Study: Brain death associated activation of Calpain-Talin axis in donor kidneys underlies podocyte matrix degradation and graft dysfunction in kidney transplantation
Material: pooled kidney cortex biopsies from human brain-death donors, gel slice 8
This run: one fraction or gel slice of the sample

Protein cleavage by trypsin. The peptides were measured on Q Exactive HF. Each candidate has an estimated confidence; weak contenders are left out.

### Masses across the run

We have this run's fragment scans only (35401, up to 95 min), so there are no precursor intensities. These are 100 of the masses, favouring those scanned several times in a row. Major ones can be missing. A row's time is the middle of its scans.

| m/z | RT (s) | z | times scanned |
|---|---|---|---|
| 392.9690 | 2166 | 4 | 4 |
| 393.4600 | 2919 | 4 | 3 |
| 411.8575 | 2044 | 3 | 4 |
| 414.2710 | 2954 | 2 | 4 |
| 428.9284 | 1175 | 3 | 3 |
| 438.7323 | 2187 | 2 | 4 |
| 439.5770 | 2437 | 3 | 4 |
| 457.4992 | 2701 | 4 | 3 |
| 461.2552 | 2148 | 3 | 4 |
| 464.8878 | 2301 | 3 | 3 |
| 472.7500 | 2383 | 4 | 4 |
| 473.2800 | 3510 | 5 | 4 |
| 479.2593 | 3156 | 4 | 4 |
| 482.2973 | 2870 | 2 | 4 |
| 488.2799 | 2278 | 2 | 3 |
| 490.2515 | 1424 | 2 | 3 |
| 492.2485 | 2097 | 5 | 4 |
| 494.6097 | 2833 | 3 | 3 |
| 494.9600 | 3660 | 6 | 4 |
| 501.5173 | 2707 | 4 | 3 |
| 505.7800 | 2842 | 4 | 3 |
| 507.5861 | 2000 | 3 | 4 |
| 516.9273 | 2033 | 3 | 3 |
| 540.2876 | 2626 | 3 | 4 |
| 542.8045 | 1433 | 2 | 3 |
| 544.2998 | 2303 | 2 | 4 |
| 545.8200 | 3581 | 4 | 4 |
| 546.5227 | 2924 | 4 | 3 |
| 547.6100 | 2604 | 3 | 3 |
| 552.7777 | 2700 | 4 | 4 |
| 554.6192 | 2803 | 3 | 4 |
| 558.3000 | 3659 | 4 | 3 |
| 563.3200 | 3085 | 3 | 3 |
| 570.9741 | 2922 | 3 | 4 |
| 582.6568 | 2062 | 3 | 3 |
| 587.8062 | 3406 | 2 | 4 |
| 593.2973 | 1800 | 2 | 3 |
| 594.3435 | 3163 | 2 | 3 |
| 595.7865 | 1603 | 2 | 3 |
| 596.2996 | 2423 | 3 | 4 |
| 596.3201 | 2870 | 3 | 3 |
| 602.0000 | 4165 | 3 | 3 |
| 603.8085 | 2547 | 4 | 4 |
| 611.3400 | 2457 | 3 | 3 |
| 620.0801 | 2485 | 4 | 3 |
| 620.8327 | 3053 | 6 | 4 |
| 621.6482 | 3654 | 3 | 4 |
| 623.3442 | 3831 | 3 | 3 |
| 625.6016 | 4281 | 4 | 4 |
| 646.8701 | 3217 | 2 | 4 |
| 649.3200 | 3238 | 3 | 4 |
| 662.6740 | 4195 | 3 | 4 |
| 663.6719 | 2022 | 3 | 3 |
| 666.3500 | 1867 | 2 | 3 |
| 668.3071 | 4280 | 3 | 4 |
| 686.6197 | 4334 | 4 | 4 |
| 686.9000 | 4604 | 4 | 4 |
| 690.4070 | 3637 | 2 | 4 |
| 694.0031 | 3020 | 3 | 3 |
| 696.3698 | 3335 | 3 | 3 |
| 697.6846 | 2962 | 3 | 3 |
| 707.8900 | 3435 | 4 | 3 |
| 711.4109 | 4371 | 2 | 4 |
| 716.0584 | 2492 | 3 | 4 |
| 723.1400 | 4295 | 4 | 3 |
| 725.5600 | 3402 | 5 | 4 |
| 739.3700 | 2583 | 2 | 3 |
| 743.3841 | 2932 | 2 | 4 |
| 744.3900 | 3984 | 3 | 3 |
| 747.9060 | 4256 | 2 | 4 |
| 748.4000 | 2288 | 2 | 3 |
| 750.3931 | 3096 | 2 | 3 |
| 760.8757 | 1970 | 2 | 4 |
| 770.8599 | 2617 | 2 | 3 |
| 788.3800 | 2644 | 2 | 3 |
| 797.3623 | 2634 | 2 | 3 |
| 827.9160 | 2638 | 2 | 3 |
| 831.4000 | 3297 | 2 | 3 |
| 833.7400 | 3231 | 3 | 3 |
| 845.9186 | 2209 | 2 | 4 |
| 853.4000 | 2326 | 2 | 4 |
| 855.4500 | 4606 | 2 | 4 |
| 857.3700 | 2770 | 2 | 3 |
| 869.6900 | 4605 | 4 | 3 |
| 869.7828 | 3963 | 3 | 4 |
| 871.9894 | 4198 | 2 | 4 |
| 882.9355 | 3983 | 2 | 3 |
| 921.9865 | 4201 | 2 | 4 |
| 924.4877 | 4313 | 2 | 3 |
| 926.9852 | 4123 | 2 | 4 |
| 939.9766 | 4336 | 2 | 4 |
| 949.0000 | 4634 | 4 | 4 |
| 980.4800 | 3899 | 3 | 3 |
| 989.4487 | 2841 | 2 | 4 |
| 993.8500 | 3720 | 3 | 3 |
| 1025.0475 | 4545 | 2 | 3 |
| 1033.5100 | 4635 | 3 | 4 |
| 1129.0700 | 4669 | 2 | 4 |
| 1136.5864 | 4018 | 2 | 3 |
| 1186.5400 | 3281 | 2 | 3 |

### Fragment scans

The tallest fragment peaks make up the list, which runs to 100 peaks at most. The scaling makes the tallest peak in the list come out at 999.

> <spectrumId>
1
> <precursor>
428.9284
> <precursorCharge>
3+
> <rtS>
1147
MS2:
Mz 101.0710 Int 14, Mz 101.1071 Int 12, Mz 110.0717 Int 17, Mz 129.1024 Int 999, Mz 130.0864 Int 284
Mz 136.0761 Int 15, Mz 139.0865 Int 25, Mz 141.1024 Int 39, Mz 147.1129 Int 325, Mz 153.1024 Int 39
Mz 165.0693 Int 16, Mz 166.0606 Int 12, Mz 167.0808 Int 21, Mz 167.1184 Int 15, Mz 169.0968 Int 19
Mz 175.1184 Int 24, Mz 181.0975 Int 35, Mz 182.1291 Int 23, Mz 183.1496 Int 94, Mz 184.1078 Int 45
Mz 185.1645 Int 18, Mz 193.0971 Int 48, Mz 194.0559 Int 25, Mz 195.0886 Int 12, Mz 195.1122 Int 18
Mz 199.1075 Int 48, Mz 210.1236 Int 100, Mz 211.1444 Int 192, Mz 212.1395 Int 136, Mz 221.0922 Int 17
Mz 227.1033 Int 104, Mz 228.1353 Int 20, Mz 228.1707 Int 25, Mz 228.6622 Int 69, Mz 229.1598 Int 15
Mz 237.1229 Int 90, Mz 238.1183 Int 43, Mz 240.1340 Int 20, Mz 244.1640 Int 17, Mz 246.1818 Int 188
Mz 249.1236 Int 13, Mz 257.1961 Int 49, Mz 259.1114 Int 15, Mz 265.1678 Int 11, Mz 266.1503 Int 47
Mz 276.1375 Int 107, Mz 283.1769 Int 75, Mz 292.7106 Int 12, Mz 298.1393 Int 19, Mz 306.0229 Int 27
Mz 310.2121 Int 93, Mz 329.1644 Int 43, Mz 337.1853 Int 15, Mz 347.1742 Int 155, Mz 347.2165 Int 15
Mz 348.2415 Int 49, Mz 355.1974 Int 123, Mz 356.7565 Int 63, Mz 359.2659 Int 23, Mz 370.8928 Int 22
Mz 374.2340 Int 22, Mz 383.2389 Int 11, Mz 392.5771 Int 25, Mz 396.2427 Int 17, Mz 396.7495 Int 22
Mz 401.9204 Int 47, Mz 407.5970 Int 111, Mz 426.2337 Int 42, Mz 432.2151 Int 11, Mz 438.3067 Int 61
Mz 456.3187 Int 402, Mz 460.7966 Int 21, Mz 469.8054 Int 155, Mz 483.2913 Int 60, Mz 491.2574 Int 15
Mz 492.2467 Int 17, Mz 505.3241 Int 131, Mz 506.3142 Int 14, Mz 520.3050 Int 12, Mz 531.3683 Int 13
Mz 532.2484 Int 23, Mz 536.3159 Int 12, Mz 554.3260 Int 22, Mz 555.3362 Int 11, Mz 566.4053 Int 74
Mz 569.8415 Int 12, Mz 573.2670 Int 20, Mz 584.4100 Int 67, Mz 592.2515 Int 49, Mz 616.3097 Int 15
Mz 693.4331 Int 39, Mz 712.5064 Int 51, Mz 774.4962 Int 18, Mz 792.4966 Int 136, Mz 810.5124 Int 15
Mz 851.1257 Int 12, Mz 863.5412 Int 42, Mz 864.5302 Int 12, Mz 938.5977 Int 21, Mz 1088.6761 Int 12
Interpreted peaks:
y1-18 129.10
y4 456.32
y1 147.11
y1-17 130.09
y2 246.18
b3 347.17
y8^2 469.81
b2-64 212.14
y9^2 505.32
internal PEK 355.20
p-64^3 407.60
b2 276.14
internal PLV 310.21
b3-64 283.18
y4^2 228.66
y5 584.41
y6^2 356.76
y4-18 438.31
internal PEKK 483.29
y6 712.51
y6-17^2 348.24
b3-18 329.16
internal KAPE 426.23
internal PEKKPL 693.43
y2-18 228.17
y3 359.27
y8-18^2 460.80
y8 938.60
b5 573.27
internal APE 298.14
internal PEK-18 337.19
b2-17 259.11
immonium K 101.11
b9^2 520.31
b10^2 569.84
y5^2 292.71
Best hit: M(+15.99)KAPEKKPLVK (prob. 99%)
Source protein: Catenin alpha-1 (CTNNA1, P35221) (or a close relative)

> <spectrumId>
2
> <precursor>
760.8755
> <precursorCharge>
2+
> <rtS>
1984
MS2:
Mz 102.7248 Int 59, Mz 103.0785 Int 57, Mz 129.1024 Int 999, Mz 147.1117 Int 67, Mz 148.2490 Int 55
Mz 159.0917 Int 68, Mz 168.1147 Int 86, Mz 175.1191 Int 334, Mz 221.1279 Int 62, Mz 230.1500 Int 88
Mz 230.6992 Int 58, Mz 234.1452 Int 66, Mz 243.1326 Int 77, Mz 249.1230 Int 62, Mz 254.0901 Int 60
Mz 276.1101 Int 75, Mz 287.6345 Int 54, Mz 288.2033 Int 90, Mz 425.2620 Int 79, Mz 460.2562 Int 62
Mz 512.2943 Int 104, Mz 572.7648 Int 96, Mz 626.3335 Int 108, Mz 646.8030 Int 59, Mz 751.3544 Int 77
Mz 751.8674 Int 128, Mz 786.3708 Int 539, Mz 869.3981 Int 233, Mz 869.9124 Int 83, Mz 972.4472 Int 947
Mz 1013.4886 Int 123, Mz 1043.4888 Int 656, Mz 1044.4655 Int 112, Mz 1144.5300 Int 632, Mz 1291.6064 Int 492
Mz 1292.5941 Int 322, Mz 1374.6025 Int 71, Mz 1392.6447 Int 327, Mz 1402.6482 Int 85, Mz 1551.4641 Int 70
Interpreted peaks:
y7 972.45
y8 1043.49
y9 1144.53
y6 786.37
y10 1291.61
y1 175.12
y11 1392.64
p-18^2 751.87
y5 626.33
y4 512.29
y9^2 572.76
y2 288.20
b2 230.15
y3 425.26
immonium W 159.09
internal TF-28 221.13
b4-18 460.26
internal TF 249.12
Best hit: KTFTAWC(+57.02)NSHLR (prob. 99%)
Source protein: Alpha-actinin-4 (ACTN4, O43707) (or a close relative)

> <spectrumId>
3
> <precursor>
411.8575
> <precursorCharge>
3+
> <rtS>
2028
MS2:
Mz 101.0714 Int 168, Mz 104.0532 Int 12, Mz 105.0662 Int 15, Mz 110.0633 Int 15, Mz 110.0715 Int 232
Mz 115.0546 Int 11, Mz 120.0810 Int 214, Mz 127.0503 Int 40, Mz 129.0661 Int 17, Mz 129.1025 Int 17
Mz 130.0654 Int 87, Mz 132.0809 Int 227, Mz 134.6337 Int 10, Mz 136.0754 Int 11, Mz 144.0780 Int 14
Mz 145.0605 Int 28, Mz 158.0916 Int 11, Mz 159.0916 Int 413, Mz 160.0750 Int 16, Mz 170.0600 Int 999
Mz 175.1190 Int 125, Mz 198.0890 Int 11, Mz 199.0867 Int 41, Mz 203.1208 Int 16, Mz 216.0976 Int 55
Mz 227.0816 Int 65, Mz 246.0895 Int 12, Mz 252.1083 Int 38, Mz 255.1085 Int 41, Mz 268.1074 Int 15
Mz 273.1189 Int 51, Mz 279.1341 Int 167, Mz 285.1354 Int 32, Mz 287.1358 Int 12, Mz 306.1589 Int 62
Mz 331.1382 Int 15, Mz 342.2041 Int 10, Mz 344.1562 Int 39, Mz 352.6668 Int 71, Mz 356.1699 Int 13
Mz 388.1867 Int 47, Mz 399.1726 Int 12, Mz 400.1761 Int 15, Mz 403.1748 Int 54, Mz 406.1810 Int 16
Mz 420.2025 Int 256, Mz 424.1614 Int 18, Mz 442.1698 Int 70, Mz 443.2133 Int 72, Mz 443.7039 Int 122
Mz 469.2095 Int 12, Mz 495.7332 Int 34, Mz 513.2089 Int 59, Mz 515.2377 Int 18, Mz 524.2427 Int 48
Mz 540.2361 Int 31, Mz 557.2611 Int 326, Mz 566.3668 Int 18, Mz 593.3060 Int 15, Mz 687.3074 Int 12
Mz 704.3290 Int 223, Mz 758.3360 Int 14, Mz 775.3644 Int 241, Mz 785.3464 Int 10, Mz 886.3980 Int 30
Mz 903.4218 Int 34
Interpreted peaks:
immonium W 159.09
y4 557.26
y3 420.20
y6 775.36
immonium H 110.07
y5 704.33
immonium F 120.08
immonium Q 101.07
y4^2 279.13
y1 175.12
y7-17^2 443.70
y5^2 352.67
b4-17 442.17
y2 306.16
b5-17 513.21
internal SQ 216.10
y3-17 403.17
internal GSQ 273.12
y9^2 524.24
y6^2 388.19
internal GSQ-18 255.11
internal GS-18 127.05
y5-17^2 344.16
internal HN 252.11
y8^2 495.73
y7 903.42
internal FH 285.14
y4-17 540.24
y7-17 886.40
internal GS 145.06
y9-18^2 515.24
p-17^3 406.18
b3 331.14
y6-17 758.34
internal AFH 356.17
immonium M 104.05
internal NM 246.09
internal SQA 287.14
b7-17^2 399.17
y5-17 687.31
y1-17 158.09
internal SQ-18 198.09
Best hit: WGSQAFHNMR (prob. 99%)
Source protein: Cytoplasmic aconitate hydratase (ACO1, P21399)

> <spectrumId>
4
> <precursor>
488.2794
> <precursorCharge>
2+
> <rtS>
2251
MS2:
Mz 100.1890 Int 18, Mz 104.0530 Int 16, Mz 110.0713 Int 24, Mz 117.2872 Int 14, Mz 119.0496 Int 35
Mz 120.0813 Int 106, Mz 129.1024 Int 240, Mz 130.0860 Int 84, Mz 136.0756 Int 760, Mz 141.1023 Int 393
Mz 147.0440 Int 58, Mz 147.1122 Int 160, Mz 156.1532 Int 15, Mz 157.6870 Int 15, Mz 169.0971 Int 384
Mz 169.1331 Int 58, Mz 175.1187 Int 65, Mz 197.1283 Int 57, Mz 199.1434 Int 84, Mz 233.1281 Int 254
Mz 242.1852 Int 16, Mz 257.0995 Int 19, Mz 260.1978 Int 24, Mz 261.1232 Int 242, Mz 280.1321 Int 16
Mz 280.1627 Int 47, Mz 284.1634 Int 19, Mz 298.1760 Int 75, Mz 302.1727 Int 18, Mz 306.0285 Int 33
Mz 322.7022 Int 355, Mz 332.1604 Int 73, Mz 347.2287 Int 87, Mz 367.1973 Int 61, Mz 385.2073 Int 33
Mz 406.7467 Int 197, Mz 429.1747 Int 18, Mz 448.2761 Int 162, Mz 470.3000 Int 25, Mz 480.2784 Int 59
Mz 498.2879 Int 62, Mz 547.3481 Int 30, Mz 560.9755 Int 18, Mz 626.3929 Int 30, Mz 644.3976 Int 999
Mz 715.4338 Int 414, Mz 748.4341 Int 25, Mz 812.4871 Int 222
Interpreted peaks:
y6 644.40
immonium Y 136.08
y7 715.43
internal PA-28 141.10
internal PA 169.10
y6^2 322.70
a2 233.13
b2 261.12
y1-18 129.10
y8 812.49
y8^2 406.75
y4 448.28
y1 147.11
y3 347.23
y1-17 130.09
internal PVT 298.18
b3 332.16
internal PV-28 169.13
internal PV 197.13
internal PVTS 385.21
y6-18 626.39
y5 547.35
y2 260.20
internal TSL 302.17
y2-18 242.19
Best hit: YPAPVTSLK (prob. 99%)
Source protein: Dimethylglycine dehydrogenase, mitochondrial (DMGDH, Q9UI17)

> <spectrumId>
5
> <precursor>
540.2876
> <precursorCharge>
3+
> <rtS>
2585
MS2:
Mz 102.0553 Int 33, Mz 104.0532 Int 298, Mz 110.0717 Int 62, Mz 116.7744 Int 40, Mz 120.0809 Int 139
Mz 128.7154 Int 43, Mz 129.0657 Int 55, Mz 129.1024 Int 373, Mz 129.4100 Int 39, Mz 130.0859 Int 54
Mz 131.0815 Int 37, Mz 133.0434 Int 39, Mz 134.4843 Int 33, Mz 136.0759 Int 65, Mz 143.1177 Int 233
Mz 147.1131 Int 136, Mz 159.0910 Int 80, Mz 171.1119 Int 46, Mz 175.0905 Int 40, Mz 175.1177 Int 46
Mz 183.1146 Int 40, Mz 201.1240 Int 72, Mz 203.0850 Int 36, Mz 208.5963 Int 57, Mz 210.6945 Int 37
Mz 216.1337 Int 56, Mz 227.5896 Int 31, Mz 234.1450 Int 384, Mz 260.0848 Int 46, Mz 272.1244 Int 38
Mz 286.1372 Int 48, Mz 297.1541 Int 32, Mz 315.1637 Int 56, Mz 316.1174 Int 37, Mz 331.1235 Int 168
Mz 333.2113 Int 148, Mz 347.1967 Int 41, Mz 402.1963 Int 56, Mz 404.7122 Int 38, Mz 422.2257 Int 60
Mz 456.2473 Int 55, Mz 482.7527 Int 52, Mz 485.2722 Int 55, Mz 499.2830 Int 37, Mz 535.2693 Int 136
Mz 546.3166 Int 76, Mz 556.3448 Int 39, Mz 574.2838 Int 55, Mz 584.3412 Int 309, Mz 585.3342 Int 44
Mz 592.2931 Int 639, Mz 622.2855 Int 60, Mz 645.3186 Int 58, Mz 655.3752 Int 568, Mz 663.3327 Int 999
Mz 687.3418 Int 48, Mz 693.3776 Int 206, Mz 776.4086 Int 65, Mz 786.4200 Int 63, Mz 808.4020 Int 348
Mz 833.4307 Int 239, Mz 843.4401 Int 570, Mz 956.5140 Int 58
Interpreted peaks:
y7 663.33
y6 592.29
b9 843.44
b7 655.38
y2 234.15
y1-18 129.10
b6 584.34
immonium M 104.05
y9 833.43
internal IG-28 143.12
internal AGSD 331.12
y3 333.21
y5 535.27
y1 147.11
y8 776.41
b8 786.42
b9^2 422.23
y7-18 645.32
b10 956.51
y2-18 216.13
b3 315.16
internal AG 129.07
y6-18 574.28
b5 485.27
y1-17 130.09
internal DIG 286.14
internal IG 171.11
b2-17 183.11
internal AM-28 175.09
a6 556.34
internal AM 203.09
b3-18 297.15
Best hit: KADIGVAMGIAGSDVSK (prob. 99%)
Source protein: Sodium/potassium-transporting ATPase subunit alpha-1 (ATP1A1, P05023) (or a close relative)

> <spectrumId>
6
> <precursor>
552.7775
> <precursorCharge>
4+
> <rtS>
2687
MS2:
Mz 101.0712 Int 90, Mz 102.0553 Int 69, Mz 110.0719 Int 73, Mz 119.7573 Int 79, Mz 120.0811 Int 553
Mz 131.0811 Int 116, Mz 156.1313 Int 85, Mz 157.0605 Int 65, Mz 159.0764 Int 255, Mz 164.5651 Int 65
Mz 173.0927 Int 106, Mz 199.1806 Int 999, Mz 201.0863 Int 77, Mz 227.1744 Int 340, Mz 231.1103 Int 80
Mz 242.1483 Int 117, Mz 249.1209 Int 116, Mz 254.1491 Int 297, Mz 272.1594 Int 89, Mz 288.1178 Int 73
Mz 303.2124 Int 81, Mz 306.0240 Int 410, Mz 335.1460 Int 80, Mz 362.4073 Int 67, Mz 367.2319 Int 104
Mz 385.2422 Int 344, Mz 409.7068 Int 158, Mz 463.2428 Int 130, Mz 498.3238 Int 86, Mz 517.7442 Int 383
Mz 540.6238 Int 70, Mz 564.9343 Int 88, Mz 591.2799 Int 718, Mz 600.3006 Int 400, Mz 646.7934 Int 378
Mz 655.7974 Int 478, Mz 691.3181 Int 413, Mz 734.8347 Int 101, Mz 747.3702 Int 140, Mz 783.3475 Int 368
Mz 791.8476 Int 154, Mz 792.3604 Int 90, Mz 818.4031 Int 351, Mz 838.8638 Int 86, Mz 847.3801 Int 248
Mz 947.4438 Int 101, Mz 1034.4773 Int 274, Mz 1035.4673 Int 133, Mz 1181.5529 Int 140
Interpreted peaks:
a2 199.18
y9^2 591.28
immonium F 120.08
y10^2 655.80
y11^2 691.32
y4 600.30
y8^2 517.74
y10-18^2 646.79
y13-17^2 783.35
y6 818.40
b4 385.24
b2 227.17
internal IGT-18 254.15
y8 1034.48
internal GT 159.08
y14-17^2 847.38
y6^2 409.71
y13^2 791.85
y5 747.37
y9 1181.55
y3 463.24
internal LQ 242.15
internal GT-28 131.08
internal AE-28 173.09
b4-18 367.23
y7 947.44
y12^2 734.83
immonium Q 101.07
internal IGT 272.16
b5 498.32
y2 303.21
internal AE 201.09
internal SAE 288.12
immonium H 110.07
immonium E 102.06
Best hit: IIGTLQNSAEFSEAFHC(+57.02)RK (prob. 99%)
Source protein: Neprilysin (MME, P08473)

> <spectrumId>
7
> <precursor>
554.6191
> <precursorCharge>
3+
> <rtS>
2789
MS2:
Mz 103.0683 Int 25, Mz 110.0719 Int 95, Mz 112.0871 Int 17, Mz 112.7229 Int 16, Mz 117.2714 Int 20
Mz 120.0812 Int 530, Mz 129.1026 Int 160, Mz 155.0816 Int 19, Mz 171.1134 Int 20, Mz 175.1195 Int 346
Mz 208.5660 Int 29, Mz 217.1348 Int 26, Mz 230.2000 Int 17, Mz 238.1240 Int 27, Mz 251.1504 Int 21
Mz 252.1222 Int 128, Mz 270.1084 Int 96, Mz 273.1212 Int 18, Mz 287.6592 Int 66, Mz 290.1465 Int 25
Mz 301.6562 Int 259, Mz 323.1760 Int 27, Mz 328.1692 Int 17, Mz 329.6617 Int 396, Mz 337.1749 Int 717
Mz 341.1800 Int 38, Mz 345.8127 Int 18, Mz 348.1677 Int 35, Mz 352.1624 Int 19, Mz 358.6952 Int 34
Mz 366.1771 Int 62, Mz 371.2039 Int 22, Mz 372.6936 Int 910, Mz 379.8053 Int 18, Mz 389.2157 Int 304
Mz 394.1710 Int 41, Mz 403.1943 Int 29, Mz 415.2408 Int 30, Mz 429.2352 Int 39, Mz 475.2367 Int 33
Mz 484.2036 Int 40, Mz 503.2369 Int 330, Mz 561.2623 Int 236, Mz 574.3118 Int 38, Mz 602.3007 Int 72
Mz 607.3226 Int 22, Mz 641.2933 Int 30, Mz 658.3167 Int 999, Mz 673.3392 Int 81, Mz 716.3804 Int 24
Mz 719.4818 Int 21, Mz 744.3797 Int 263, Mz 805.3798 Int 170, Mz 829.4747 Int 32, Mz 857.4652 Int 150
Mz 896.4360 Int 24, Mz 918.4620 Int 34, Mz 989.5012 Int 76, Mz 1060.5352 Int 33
Interpreted peaks:
y6 658.32
b7^2 372.69
b6^2 337.17
immonium F 120.08
y6^2 329.66
y1 175.12
b4 503.24
y3 389.22
b7 744.38
b5^2 301.66
y5 561.26
y7 805.38
b8 857.47
b4^2 252.12
internal PGD 270.11
immonium H 110.07
b6 673.34
y9 989.50
b5 602.30
b3 366.18
internal PGDVD 484.20
b8^2 429.24
a5 574.31
b3-18 348.17
y8 918.46
y10 1060.54
a8 829.47
y6-17 641.29
y7^2 403.19
y2 290.15
a7 716.38
y3-18 371.20
b2 251.15
internal VA 171.11
internal PG 155.08
internal DHV 352.16
y2-17 273.12
b6-18^2 328.17
immonium R-17 112.09
Best hit: HLDHVAALFPGDVDR (prob. 99%)
Source protein: Glycogen phosphorylase, brain form (PYGB, P11216)

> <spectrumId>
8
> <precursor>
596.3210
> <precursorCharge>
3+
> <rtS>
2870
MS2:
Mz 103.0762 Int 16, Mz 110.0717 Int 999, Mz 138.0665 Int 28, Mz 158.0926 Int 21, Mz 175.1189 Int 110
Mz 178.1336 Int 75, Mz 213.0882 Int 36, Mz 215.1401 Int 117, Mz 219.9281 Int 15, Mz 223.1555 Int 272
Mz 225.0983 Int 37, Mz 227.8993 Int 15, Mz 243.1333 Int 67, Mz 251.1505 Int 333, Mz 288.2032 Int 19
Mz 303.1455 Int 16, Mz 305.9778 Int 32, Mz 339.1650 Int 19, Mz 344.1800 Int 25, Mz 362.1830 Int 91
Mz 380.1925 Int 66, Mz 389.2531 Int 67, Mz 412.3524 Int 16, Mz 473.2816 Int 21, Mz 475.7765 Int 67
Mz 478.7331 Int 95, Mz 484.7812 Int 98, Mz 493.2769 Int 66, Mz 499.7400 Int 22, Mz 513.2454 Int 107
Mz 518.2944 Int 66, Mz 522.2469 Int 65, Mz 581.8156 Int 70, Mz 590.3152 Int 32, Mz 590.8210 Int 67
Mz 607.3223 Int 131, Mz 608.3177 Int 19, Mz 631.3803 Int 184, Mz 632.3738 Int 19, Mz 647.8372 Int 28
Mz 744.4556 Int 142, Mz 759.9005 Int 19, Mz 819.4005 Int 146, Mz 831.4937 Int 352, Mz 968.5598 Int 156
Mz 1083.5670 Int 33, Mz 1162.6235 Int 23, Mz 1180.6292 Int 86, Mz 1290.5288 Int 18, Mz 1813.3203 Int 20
Interpreted peaks:
immonium H 110.07
y7 831.49
b2 251.15
a2 223.16
y5 631.38
y8 968.56
b7 819.40
y6 744.46
b5 607.32
internal TL 215.14
y1 175.12
b9-18^2 513.25
y8^2 484.78
b8^2 478.73
b3-18 362.18
y10 1180.63
y10-18^2 581.82
y8-18^2 475.78
y10^2 590.82
y3 389.25
internal LE 243.13
b3 380.19
y4 518.29
b4 493.28
b9^2 522.25
internal HS 225.10
internal PD 213.09
y9 1083.57
p-18^3 590.32
y11^2 647.84
b6-17^2 344.18
y10-18 1162.62
y1-17 158.09
y13-18^2 759.90
y2 288.20
Best hit: HLEINPDHSIIETLR (prob. 99%)
Source protein: Heat shock protein HSP 90-alpha (HSP90AA1, P07900)

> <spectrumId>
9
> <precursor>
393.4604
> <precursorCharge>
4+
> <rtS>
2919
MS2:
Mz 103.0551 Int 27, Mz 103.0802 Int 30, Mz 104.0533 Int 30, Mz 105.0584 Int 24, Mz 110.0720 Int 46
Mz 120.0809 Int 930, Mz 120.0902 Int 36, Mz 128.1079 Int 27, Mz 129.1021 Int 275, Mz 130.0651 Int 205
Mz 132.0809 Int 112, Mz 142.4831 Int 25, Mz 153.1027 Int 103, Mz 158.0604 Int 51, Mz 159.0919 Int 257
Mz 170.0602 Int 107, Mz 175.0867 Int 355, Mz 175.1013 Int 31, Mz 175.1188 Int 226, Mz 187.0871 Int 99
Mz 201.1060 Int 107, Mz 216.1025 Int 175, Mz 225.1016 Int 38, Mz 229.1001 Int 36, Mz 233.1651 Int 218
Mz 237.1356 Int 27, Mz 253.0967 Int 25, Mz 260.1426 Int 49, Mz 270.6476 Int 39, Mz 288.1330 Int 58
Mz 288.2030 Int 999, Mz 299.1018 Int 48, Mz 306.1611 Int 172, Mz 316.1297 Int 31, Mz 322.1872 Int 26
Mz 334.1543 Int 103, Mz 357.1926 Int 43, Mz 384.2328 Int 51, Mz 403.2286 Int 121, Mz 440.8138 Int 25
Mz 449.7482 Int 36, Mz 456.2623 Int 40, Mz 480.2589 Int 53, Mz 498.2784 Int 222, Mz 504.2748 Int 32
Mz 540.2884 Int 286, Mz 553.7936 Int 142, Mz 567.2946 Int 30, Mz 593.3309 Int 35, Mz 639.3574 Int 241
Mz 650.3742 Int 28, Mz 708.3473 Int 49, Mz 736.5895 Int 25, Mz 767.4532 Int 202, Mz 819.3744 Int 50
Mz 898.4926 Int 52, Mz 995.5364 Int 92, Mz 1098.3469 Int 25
Interpreted peaks:
y2 288.20
immonium F 120.08
y4 540.29
immonium W 159.09
y5 639.36
y1 175.12
y8^2 498.28
a2 233.17
y6 767.45
internal FW-28 306.16
y9-18^2 553.79
y3 403.23
internal PM-28 201.11
internal FW 334.15
y8 995.54
internal WE-28 288.13
internal KVHD 480.26
y7 898.49
y6^2 384.23
internal PMKVHD 708.35
internal MK 260.14
immonium H 110.07
internal PMK 357.19
internal PMKV 456.26
y4^2 270.65
internal PM 229.10
y7^2 449.75
internal WE 316.13
immonium M 104.05
internal VH 237.14
Best hit: LFWEPMKVHDIR (prob. 99%)
Source protein: Glutathione peroxidase 3 (GPX3, P22352) (or a close relative)

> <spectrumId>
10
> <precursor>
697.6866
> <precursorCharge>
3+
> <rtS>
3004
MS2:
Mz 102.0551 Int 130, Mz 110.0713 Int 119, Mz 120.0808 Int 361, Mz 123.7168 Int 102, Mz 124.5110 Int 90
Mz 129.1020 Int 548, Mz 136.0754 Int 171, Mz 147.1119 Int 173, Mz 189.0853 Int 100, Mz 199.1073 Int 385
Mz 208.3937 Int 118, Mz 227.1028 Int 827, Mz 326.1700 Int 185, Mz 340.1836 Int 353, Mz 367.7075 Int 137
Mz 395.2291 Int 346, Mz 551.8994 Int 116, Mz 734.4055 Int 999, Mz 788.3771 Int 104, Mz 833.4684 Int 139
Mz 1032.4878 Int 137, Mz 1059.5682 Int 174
Interpreted peaks:
y6 734.41
internal EP 227.10
y1-18 129.10
internal EP-28 199.11
immonium F 120.08
internal PEI 340.18
y3 395.23
internal PEV 326.17
y9 1059.57
y1 147.11
y7 833.47
y6^2 367.71
b9 1032.49
immonium E 102.06
b2 189.09
Best hit: TSEKQTLDEPEVPEIFTK (prob. 90%)
Source protein: Zinc finger CCHC domain-containing protein 8 (ZCCHC8, Q6NZY4)

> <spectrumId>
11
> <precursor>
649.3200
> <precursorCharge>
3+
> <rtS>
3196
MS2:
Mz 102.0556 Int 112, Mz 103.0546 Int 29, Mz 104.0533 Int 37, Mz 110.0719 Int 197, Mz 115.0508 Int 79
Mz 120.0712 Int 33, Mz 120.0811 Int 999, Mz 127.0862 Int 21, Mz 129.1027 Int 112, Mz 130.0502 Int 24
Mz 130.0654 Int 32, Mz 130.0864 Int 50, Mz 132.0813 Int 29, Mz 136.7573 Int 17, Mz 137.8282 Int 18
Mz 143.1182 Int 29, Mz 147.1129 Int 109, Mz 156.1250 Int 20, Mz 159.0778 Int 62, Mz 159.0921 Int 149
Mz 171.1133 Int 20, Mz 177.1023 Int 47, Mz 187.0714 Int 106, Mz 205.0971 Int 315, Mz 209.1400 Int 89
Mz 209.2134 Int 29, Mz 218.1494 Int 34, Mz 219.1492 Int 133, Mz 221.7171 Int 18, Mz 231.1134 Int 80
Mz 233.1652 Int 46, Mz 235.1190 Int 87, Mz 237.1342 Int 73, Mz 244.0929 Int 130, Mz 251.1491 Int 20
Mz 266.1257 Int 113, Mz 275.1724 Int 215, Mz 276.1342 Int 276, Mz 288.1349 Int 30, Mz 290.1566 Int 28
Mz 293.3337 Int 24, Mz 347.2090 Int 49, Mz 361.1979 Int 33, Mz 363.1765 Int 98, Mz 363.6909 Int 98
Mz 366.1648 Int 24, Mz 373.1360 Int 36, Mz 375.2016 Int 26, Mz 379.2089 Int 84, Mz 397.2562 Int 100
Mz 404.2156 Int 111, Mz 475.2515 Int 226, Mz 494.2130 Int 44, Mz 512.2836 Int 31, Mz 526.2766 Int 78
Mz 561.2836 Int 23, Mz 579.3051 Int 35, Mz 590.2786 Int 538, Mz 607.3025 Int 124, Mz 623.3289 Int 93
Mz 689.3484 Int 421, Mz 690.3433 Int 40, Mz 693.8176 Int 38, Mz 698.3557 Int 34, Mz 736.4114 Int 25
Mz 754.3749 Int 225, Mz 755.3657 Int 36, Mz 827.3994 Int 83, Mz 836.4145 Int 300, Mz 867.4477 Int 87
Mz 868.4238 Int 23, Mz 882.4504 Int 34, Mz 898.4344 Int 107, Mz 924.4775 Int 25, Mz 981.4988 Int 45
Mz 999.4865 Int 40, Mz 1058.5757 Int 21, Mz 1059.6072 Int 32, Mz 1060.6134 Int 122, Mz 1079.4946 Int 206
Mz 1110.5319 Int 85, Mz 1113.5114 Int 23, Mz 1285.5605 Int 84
Interpreted peaks:
immonium F 120.08
y6 590.28
y7 689.35
y8 836.41
y5 475.25
b6 754.37
y3 275.17
y11 1079.49
immonium H 110.07
internal GGE 244.09
b5 607.30
internal HQ 266.13
immonium E 102.06
y1-18 129.10
y4 404.22
y1 147.11
internal GE 187.07
internal PHQ 363.18
internal PHQLF 623.33
internal PH 235.12
b7 867.45
b10 1110.53
internal HQL 379.21
b15-18^2 827.40
internal GG 115.05
internal HQLF 526.28
internal GE-28 159.08
y1-17 130.09
b9 981.50
b4 494.21
immonium M 104.05
internal DAEG 373.14
a5 579.31
y2 218.15
internal IG-28 143.12
internal PHQLFI 736.41
b8 924.48
b3 366.16
internal IG 171.11
Best hit: MPHQLFIGGEFVDAEGAK (prob. 99%)
Source protein: Cytosolic 10-formyltetrahydrofolate dehydrogenase (ALDH1L1, O75891)
Looks chimeric with: FGAVWTGDNTAEWDHLK, charge 3, m/z 649.64; its peaks: b2 205.10, b3 276.13, b4 375.20, y3 397.26, y4 512.28, b5 561.28, y8 999.49

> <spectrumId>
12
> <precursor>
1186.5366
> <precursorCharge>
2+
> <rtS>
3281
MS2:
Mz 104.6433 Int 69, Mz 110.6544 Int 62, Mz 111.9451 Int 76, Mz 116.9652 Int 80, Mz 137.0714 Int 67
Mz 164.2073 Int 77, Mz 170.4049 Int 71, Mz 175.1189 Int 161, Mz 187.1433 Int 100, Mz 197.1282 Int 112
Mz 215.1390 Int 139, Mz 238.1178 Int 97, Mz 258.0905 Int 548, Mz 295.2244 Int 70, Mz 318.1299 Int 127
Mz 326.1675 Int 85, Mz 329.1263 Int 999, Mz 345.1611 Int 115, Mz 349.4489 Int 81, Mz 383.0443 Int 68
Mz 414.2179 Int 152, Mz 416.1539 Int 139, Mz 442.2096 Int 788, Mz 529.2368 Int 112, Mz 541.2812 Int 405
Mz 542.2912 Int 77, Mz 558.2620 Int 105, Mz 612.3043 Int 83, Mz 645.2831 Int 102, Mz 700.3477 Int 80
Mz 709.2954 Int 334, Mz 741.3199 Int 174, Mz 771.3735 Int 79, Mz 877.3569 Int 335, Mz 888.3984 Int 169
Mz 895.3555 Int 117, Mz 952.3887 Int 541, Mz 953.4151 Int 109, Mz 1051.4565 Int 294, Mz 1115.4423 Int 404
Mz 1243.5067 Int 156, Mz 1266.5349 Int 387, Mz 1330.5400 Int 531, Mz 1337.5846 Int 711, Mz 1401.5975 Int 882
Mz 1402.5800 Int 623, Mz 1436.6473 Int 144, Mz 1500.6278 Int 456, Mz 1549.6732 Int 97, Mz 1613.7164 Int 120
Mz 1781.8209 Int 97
Interpreted peaks:
internal PC(+57.02)A 329.13
y12 1401.60
internal PC(+57.02)AL 442.21
y12-64 1337.58
y8 952.39
y11 1330.54
y13 1500.63
internal PC(+57.02)ALV 541.28
y9 1115.44
y11-64 1266.53
y7-18 877.36
y6 709.30
y9-64 1051.46
b7-18 741.32
y1 175.12
y10 1243.51
y13-64 1436.65
internal SPC(+57.02)A 416.15
b2 215.14
internal TES 318.13
y14 1613.72
y7 895.36
b2-18 197.13
y5-64 558.26
a2 187.14
b3-18 326.17
Best hit: LTESPC(+57.02)ALVASQYGWSGNM(+15.99)ER (prob. 99%)
Source protein: Endoplasmin (HSP90B1, P14625)

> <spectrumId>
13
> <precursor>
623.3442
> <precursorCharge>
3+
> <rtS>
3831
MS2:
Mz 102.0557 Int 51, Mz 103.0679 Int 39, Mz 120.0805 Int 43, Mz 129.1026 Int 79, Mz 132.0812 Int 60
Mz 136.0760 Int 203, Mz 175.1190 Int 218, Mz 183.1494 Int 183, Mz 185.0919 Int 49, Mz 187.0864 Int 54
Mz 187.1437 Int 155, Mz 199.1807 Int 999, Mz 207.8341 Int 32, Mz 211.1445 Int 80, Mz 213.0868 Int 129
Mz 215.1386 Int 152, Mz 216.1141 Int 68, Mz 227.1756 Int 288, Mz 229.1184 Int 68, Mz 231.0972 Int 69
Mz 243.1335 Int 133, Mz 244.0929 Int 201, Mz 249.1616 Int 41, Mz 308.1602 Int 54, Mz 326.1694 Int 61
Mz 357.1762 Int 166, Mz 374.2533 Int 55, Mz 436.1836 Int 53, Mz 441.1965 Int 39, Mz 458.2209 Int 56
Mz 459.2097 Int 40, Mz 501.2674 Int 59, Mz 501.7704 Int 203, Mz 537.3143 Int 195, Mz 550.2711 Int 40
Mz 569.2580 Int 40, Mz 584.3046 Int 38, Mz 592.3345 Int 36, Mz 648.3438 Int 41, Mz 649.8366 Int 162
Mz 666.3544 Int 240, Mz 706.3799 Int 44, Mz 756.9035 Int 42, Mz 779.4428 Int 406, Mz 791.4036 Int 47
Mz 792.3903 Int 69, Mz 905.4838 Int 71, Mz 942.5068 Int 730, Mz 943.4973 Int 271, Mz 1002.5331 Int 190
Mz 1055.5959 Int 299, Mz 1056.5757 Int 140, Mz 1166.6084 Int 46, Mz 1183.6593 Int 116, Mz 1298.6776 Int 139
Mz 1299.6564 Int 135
Interpreted peaks:
a2 199.18
y7 942.51
y6 779.44
y8 1055.60
b2 227.18
y5 666.35
y1 175.12
immonium Y 136.08
internal DQ 244.09
y4 537.31
internal IDQ 357.18
y10^2 649.84
internal TI-28 187.14
internal TI 215.14
y10 1298.68
internal LE 243.13
internal ET-18 213.09
y9 1183.66
internal ET 231.10
internal ID 229.12
y3 374.25
immonium E 102.06
y9-17 1166.61
y11^2 706.38
y12^2 756.90
y5-18 648.34
internal YLEY 569.26
internal ETID 459.21
y9^2 592.33
Best hit: LLETIDQLYLEYAKR (prob. 99%)
Source protein: Alpha-actinin-1 (ACTN1, P12814)

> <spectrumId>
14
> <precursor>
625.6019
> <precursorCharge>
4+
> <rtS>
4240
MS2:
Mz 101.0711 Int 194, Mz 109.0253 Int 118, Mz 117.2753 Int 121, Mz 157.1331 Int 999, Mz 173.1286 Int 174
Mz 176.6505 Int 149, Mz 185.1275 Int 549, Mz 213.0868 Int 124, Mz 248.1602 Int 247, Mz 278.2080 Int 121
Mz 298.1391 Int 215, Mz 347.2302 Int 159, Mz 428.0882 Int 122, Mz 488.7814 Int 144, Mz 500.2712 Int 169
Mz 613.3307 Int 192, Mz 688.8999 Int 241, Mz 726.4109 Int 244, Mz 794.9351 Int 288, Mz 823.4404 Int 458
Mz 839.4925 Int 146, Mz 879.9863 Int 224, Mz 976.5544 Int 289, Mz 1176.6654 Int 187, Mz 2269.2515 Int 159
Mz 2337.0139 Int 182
Interpreted peaks:
a2 157.13
b2 185.13
y15^2 823.44
y8 976.55
y14^2 794.94
y2 248.16
y6 726.41
y12^2 688.90
y16^2 879.99
immonium Q 101.07
y5 613.33
y10 1176.67
b5 500.27
y3 347.23
y7 839.49
y8^2 488.78
internal PD 213.09
Best hit: ALLDSLQLGPDSLTVHLIHEVTK (prob. 99%)
Source protein: Neutral alpha-glucosidase AB (GANAB, Q14697)

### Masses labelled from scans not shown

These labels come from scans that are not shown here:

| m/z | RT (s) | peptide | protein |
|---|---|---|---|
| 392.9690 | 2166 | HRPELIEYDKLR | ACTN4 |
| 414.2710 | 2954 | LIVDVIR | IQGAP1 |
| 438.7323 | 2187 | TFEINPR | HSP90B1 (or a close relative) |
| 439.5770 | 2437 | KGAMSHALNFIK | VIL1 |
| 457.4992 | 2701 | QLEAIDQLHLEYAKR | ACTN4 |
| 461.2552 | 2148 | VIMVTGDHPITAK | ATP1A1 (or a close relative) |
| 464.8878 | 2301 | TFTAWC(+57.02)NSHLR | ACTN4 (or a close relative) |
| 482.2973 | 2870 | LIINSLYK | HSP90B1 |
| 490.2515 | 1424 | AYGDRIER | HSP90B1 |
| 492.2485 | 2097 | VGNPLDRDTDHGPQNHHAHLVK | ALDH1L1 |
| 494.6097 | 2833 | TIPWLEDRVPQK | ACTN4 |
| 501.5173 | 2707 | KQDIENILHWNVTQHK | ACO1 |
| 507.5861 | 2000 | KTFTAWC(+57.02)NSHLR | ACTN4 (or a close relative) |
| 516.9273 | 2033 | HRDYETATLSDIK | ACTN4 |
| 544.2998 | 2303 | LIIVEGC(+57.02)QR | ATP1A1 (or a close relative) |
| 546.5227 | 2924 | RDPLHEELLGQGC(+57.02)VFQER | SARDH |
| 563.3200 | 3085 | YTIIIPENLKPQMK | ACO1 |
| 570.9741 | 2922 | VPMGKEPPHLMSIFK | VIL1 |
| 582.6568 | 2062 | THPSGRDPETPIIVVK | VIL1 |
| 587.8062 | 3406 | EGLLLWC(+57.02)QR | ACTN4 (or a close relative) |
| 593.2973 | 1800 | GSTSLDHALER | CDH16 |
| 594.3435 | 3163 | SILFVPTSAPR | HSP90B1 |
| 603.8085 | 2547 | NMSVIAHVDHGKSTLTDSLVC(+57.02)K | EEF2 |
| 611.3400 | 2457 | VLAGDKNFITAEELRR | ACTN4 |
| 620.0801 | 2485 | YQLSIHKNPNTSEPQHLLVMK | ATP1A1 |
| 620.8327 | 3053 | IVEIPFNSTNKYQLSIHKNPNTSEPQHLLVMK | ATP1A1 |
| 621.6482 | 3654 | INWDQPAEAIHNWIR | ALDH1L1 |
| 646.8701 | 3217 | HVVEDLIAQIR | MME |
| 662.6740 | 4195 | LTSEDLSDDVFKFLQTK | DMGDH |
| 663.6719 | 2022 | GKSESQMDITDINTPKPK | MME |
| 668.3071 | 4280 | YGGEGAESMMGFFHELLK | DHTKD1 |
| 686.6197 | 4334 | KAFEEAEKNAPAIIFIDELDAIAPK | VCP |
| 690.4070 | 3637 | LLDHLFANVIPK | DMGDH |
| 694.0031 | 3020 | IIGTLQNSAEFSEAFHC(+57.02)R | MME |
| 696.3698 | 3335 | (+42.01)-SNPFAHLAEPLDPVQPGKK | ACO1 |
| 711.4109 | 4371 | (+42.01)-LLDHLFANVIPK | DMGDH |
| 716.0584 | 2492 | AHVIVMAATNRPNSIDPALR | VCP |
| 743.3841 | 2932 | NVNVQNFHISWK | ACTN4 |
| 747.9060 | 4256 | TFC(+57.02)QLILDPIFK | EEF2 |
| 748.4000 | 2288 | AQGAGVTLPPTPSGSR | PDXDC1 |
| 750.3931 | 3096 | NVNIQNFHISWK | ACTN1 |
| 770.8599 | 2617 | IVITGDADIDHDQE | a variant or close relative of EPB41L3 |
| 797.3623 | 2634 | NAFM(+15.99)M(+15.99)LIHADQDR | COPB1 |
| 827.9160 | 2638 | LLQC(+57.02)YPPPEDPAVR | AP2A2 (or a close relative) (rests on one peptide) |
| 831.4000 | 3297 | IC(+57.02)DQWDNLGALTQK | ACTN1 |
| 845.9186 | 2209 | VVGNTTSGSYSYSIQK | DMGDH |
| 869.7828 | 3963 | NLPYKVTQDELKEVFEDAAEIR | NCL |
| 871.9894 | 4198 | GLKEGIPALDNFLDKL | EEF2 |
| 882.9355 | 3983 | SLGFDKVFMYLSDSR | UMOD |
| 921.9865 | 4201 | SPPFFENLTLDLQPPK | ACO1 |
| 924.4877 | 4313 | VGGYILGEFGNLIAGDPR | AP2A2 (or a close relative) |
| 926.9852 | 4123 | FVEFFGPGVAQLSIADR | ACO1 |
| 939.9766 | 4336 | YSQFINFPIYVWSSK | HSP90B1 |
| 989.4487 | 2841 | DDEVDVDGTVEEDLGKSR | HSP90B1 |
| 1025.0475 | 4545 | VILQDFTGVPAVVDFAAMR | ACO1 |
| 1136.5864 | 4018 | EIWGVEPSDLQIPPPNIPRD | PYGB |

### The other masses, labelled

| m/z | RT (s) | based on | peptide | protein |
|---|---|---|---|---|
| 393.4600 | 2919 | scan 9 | LFWEPMKVHDIR | GPX3 (or a close relative) |
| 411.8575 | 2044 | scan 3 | WGSQAFHNMR | ACO1 |
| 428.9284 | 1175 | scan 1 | M(+15.99)KAPEKKPLVK | CTNNA1 (or a close relative) |
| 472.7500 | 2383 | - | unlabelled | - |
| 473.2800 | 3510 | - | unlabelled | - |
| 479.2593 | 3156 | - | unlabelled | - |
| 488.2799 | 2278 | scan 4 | YPAPVTSLK | DMGDH |
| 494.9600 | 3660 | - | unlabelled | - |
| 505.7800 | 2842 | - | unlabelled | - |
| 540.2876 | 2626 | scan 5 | KADIGVAMGIAGSDVSK | ATP1A1 (or a close relative) |
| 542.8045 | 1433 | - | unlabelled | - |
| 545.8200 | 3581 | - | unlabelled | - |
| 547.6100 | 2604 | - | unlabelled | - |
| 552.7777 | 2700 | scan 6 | IIGTLQNSAEFSEAFHC(+57.02)RK | MME |
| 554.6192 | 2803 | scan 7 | HLDHVAALFPGDVDR | PYGB |
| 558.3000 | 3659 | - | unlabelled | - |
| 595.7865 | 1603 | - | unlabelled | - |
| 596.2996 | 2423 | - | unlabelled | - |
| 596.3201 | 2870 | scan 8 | HLEINPDHSIIETLR | HSP90AA1 |
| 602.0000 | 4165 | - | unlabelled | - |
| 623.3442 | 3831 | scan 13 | LLETIDQLYLEYAKR | ACTN1 |
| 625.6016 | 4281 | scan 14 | ALLDSLQLGPDSLTVHLIHEVTK | GANAB |
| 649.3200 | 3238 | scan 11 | MPHQLFIGGEFVDAEGAK | ALDH1L1 |
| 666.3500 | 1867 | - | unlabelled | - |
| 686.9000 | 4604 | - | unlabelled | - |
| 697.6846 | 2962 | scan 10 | TSEKQTLDEPEVPEIFTK | ZCCHC8 |
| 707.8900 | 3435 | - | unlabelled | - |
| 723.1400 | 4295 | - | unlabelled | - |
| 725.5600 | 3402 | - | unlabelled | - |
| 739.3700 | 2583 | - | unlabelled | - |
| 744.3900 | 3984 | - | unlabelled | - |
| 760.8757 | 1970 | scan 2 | KTFTAWC(+57.02)NSHLR | ACTN4 (or a close relative) |
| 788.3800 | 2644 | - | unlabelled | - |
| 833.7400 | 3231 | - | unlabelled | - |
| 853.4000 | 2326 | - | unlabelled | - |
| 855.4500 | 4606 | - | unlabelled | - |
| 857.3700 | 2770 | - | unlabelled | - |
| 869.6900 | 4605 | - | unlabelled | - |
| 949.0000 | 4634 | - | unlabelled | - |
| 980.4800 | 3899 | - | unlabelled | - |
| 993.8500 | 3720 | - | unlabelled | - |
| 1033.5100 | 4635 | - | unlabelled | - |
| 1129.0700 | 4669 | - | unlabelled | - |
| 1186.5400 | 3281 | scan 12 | LTESPC(+57.02)ALVASQYGWSGNM(+15.99)ER | HSP90B1 |

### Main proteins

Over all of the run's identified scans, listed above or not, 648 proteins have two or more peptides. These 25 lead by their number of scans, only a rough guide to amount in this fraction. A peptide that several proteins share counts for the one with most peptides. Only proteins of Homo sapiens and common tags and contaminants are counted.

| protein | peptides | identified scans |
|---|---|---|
| Alpha-actinin-4 (ACTN4, O43707) | 108 | 334 |
| Sodium/potassium-transporting ATPase subunit alpha-1 (ATP1A1, P05023) | 79 | 258 |
| Endoplasmin (HSP90B1, P14625) | 72 | 185 |
| Cytoplasmic aconitate hydratase (ACO1, P21399) | 72 | 175 |
| Elongation factor 2 (EEF2, P13639) | 68 | 172 |
| Heat shock protein HSP 90-alpha (HSP90AA1, P07900) | 67 | 171 |
| Cytosolic 10-formyltetrahydrofolate dehydrogenase (ALDH1L1, O75891) | 74 | 160 |
| Transitional endoplasmic reticulum ATPase (VCP, P55072) | 73 | 143 |
| Dimethylglycine dehydrogenase, mitochondrial (DMGDH, Q9UI17) | 60 | 138 |
| Neprilysin (MME, P08473) | 53 | 132 |
| Catenin alpha-1 (CTNNA1, P35221) | 71 | 120 |
| Villin-1 (VIL1, P09327) | 55 | 112 |
| Splicing factor, proline- and glutamine-rich (SFPQ, P23246) | 51 | 88 |
| Alpha-actinin-1 (ACTN1, P12814) | 46 | 82 |
| MICOS complex subunit MIC60 (IMMT, Q16891) | 52 | 80 |
| Glycogen phosphorylase, brain form (PYGB, P11216) | 55 | 78 |
| Programmed cell death 6-interacting protein (PDCD6IP, Q8WUM4) | 59 | 74 |
| Puromycin-sensitive aminopeptidase (NPEPPS, P55786) | 48 | 72 |
| AP-2 complex subunit alpha-2 (AP2A2, O94973) | 47 | 71 |
| Sarcosine dehydrogenase, mitochondrial (SARDH, Q9UL12) | 42 | 71 |
| Coatomer subunit beta (COPB1, P53618) | 47 | 68 |
| Nucleolin (NCL, P19338) | 46 | 67 |
| Coatomer subunit gamma-1 (COPG1, Q9Y678) | 44 | 66 |
| Catenin delta-1 (CTNND1, O60716) | 46 | 65 |
| AP-2 complex subunit beta (AP2B1, P63010) | 50 | 64 |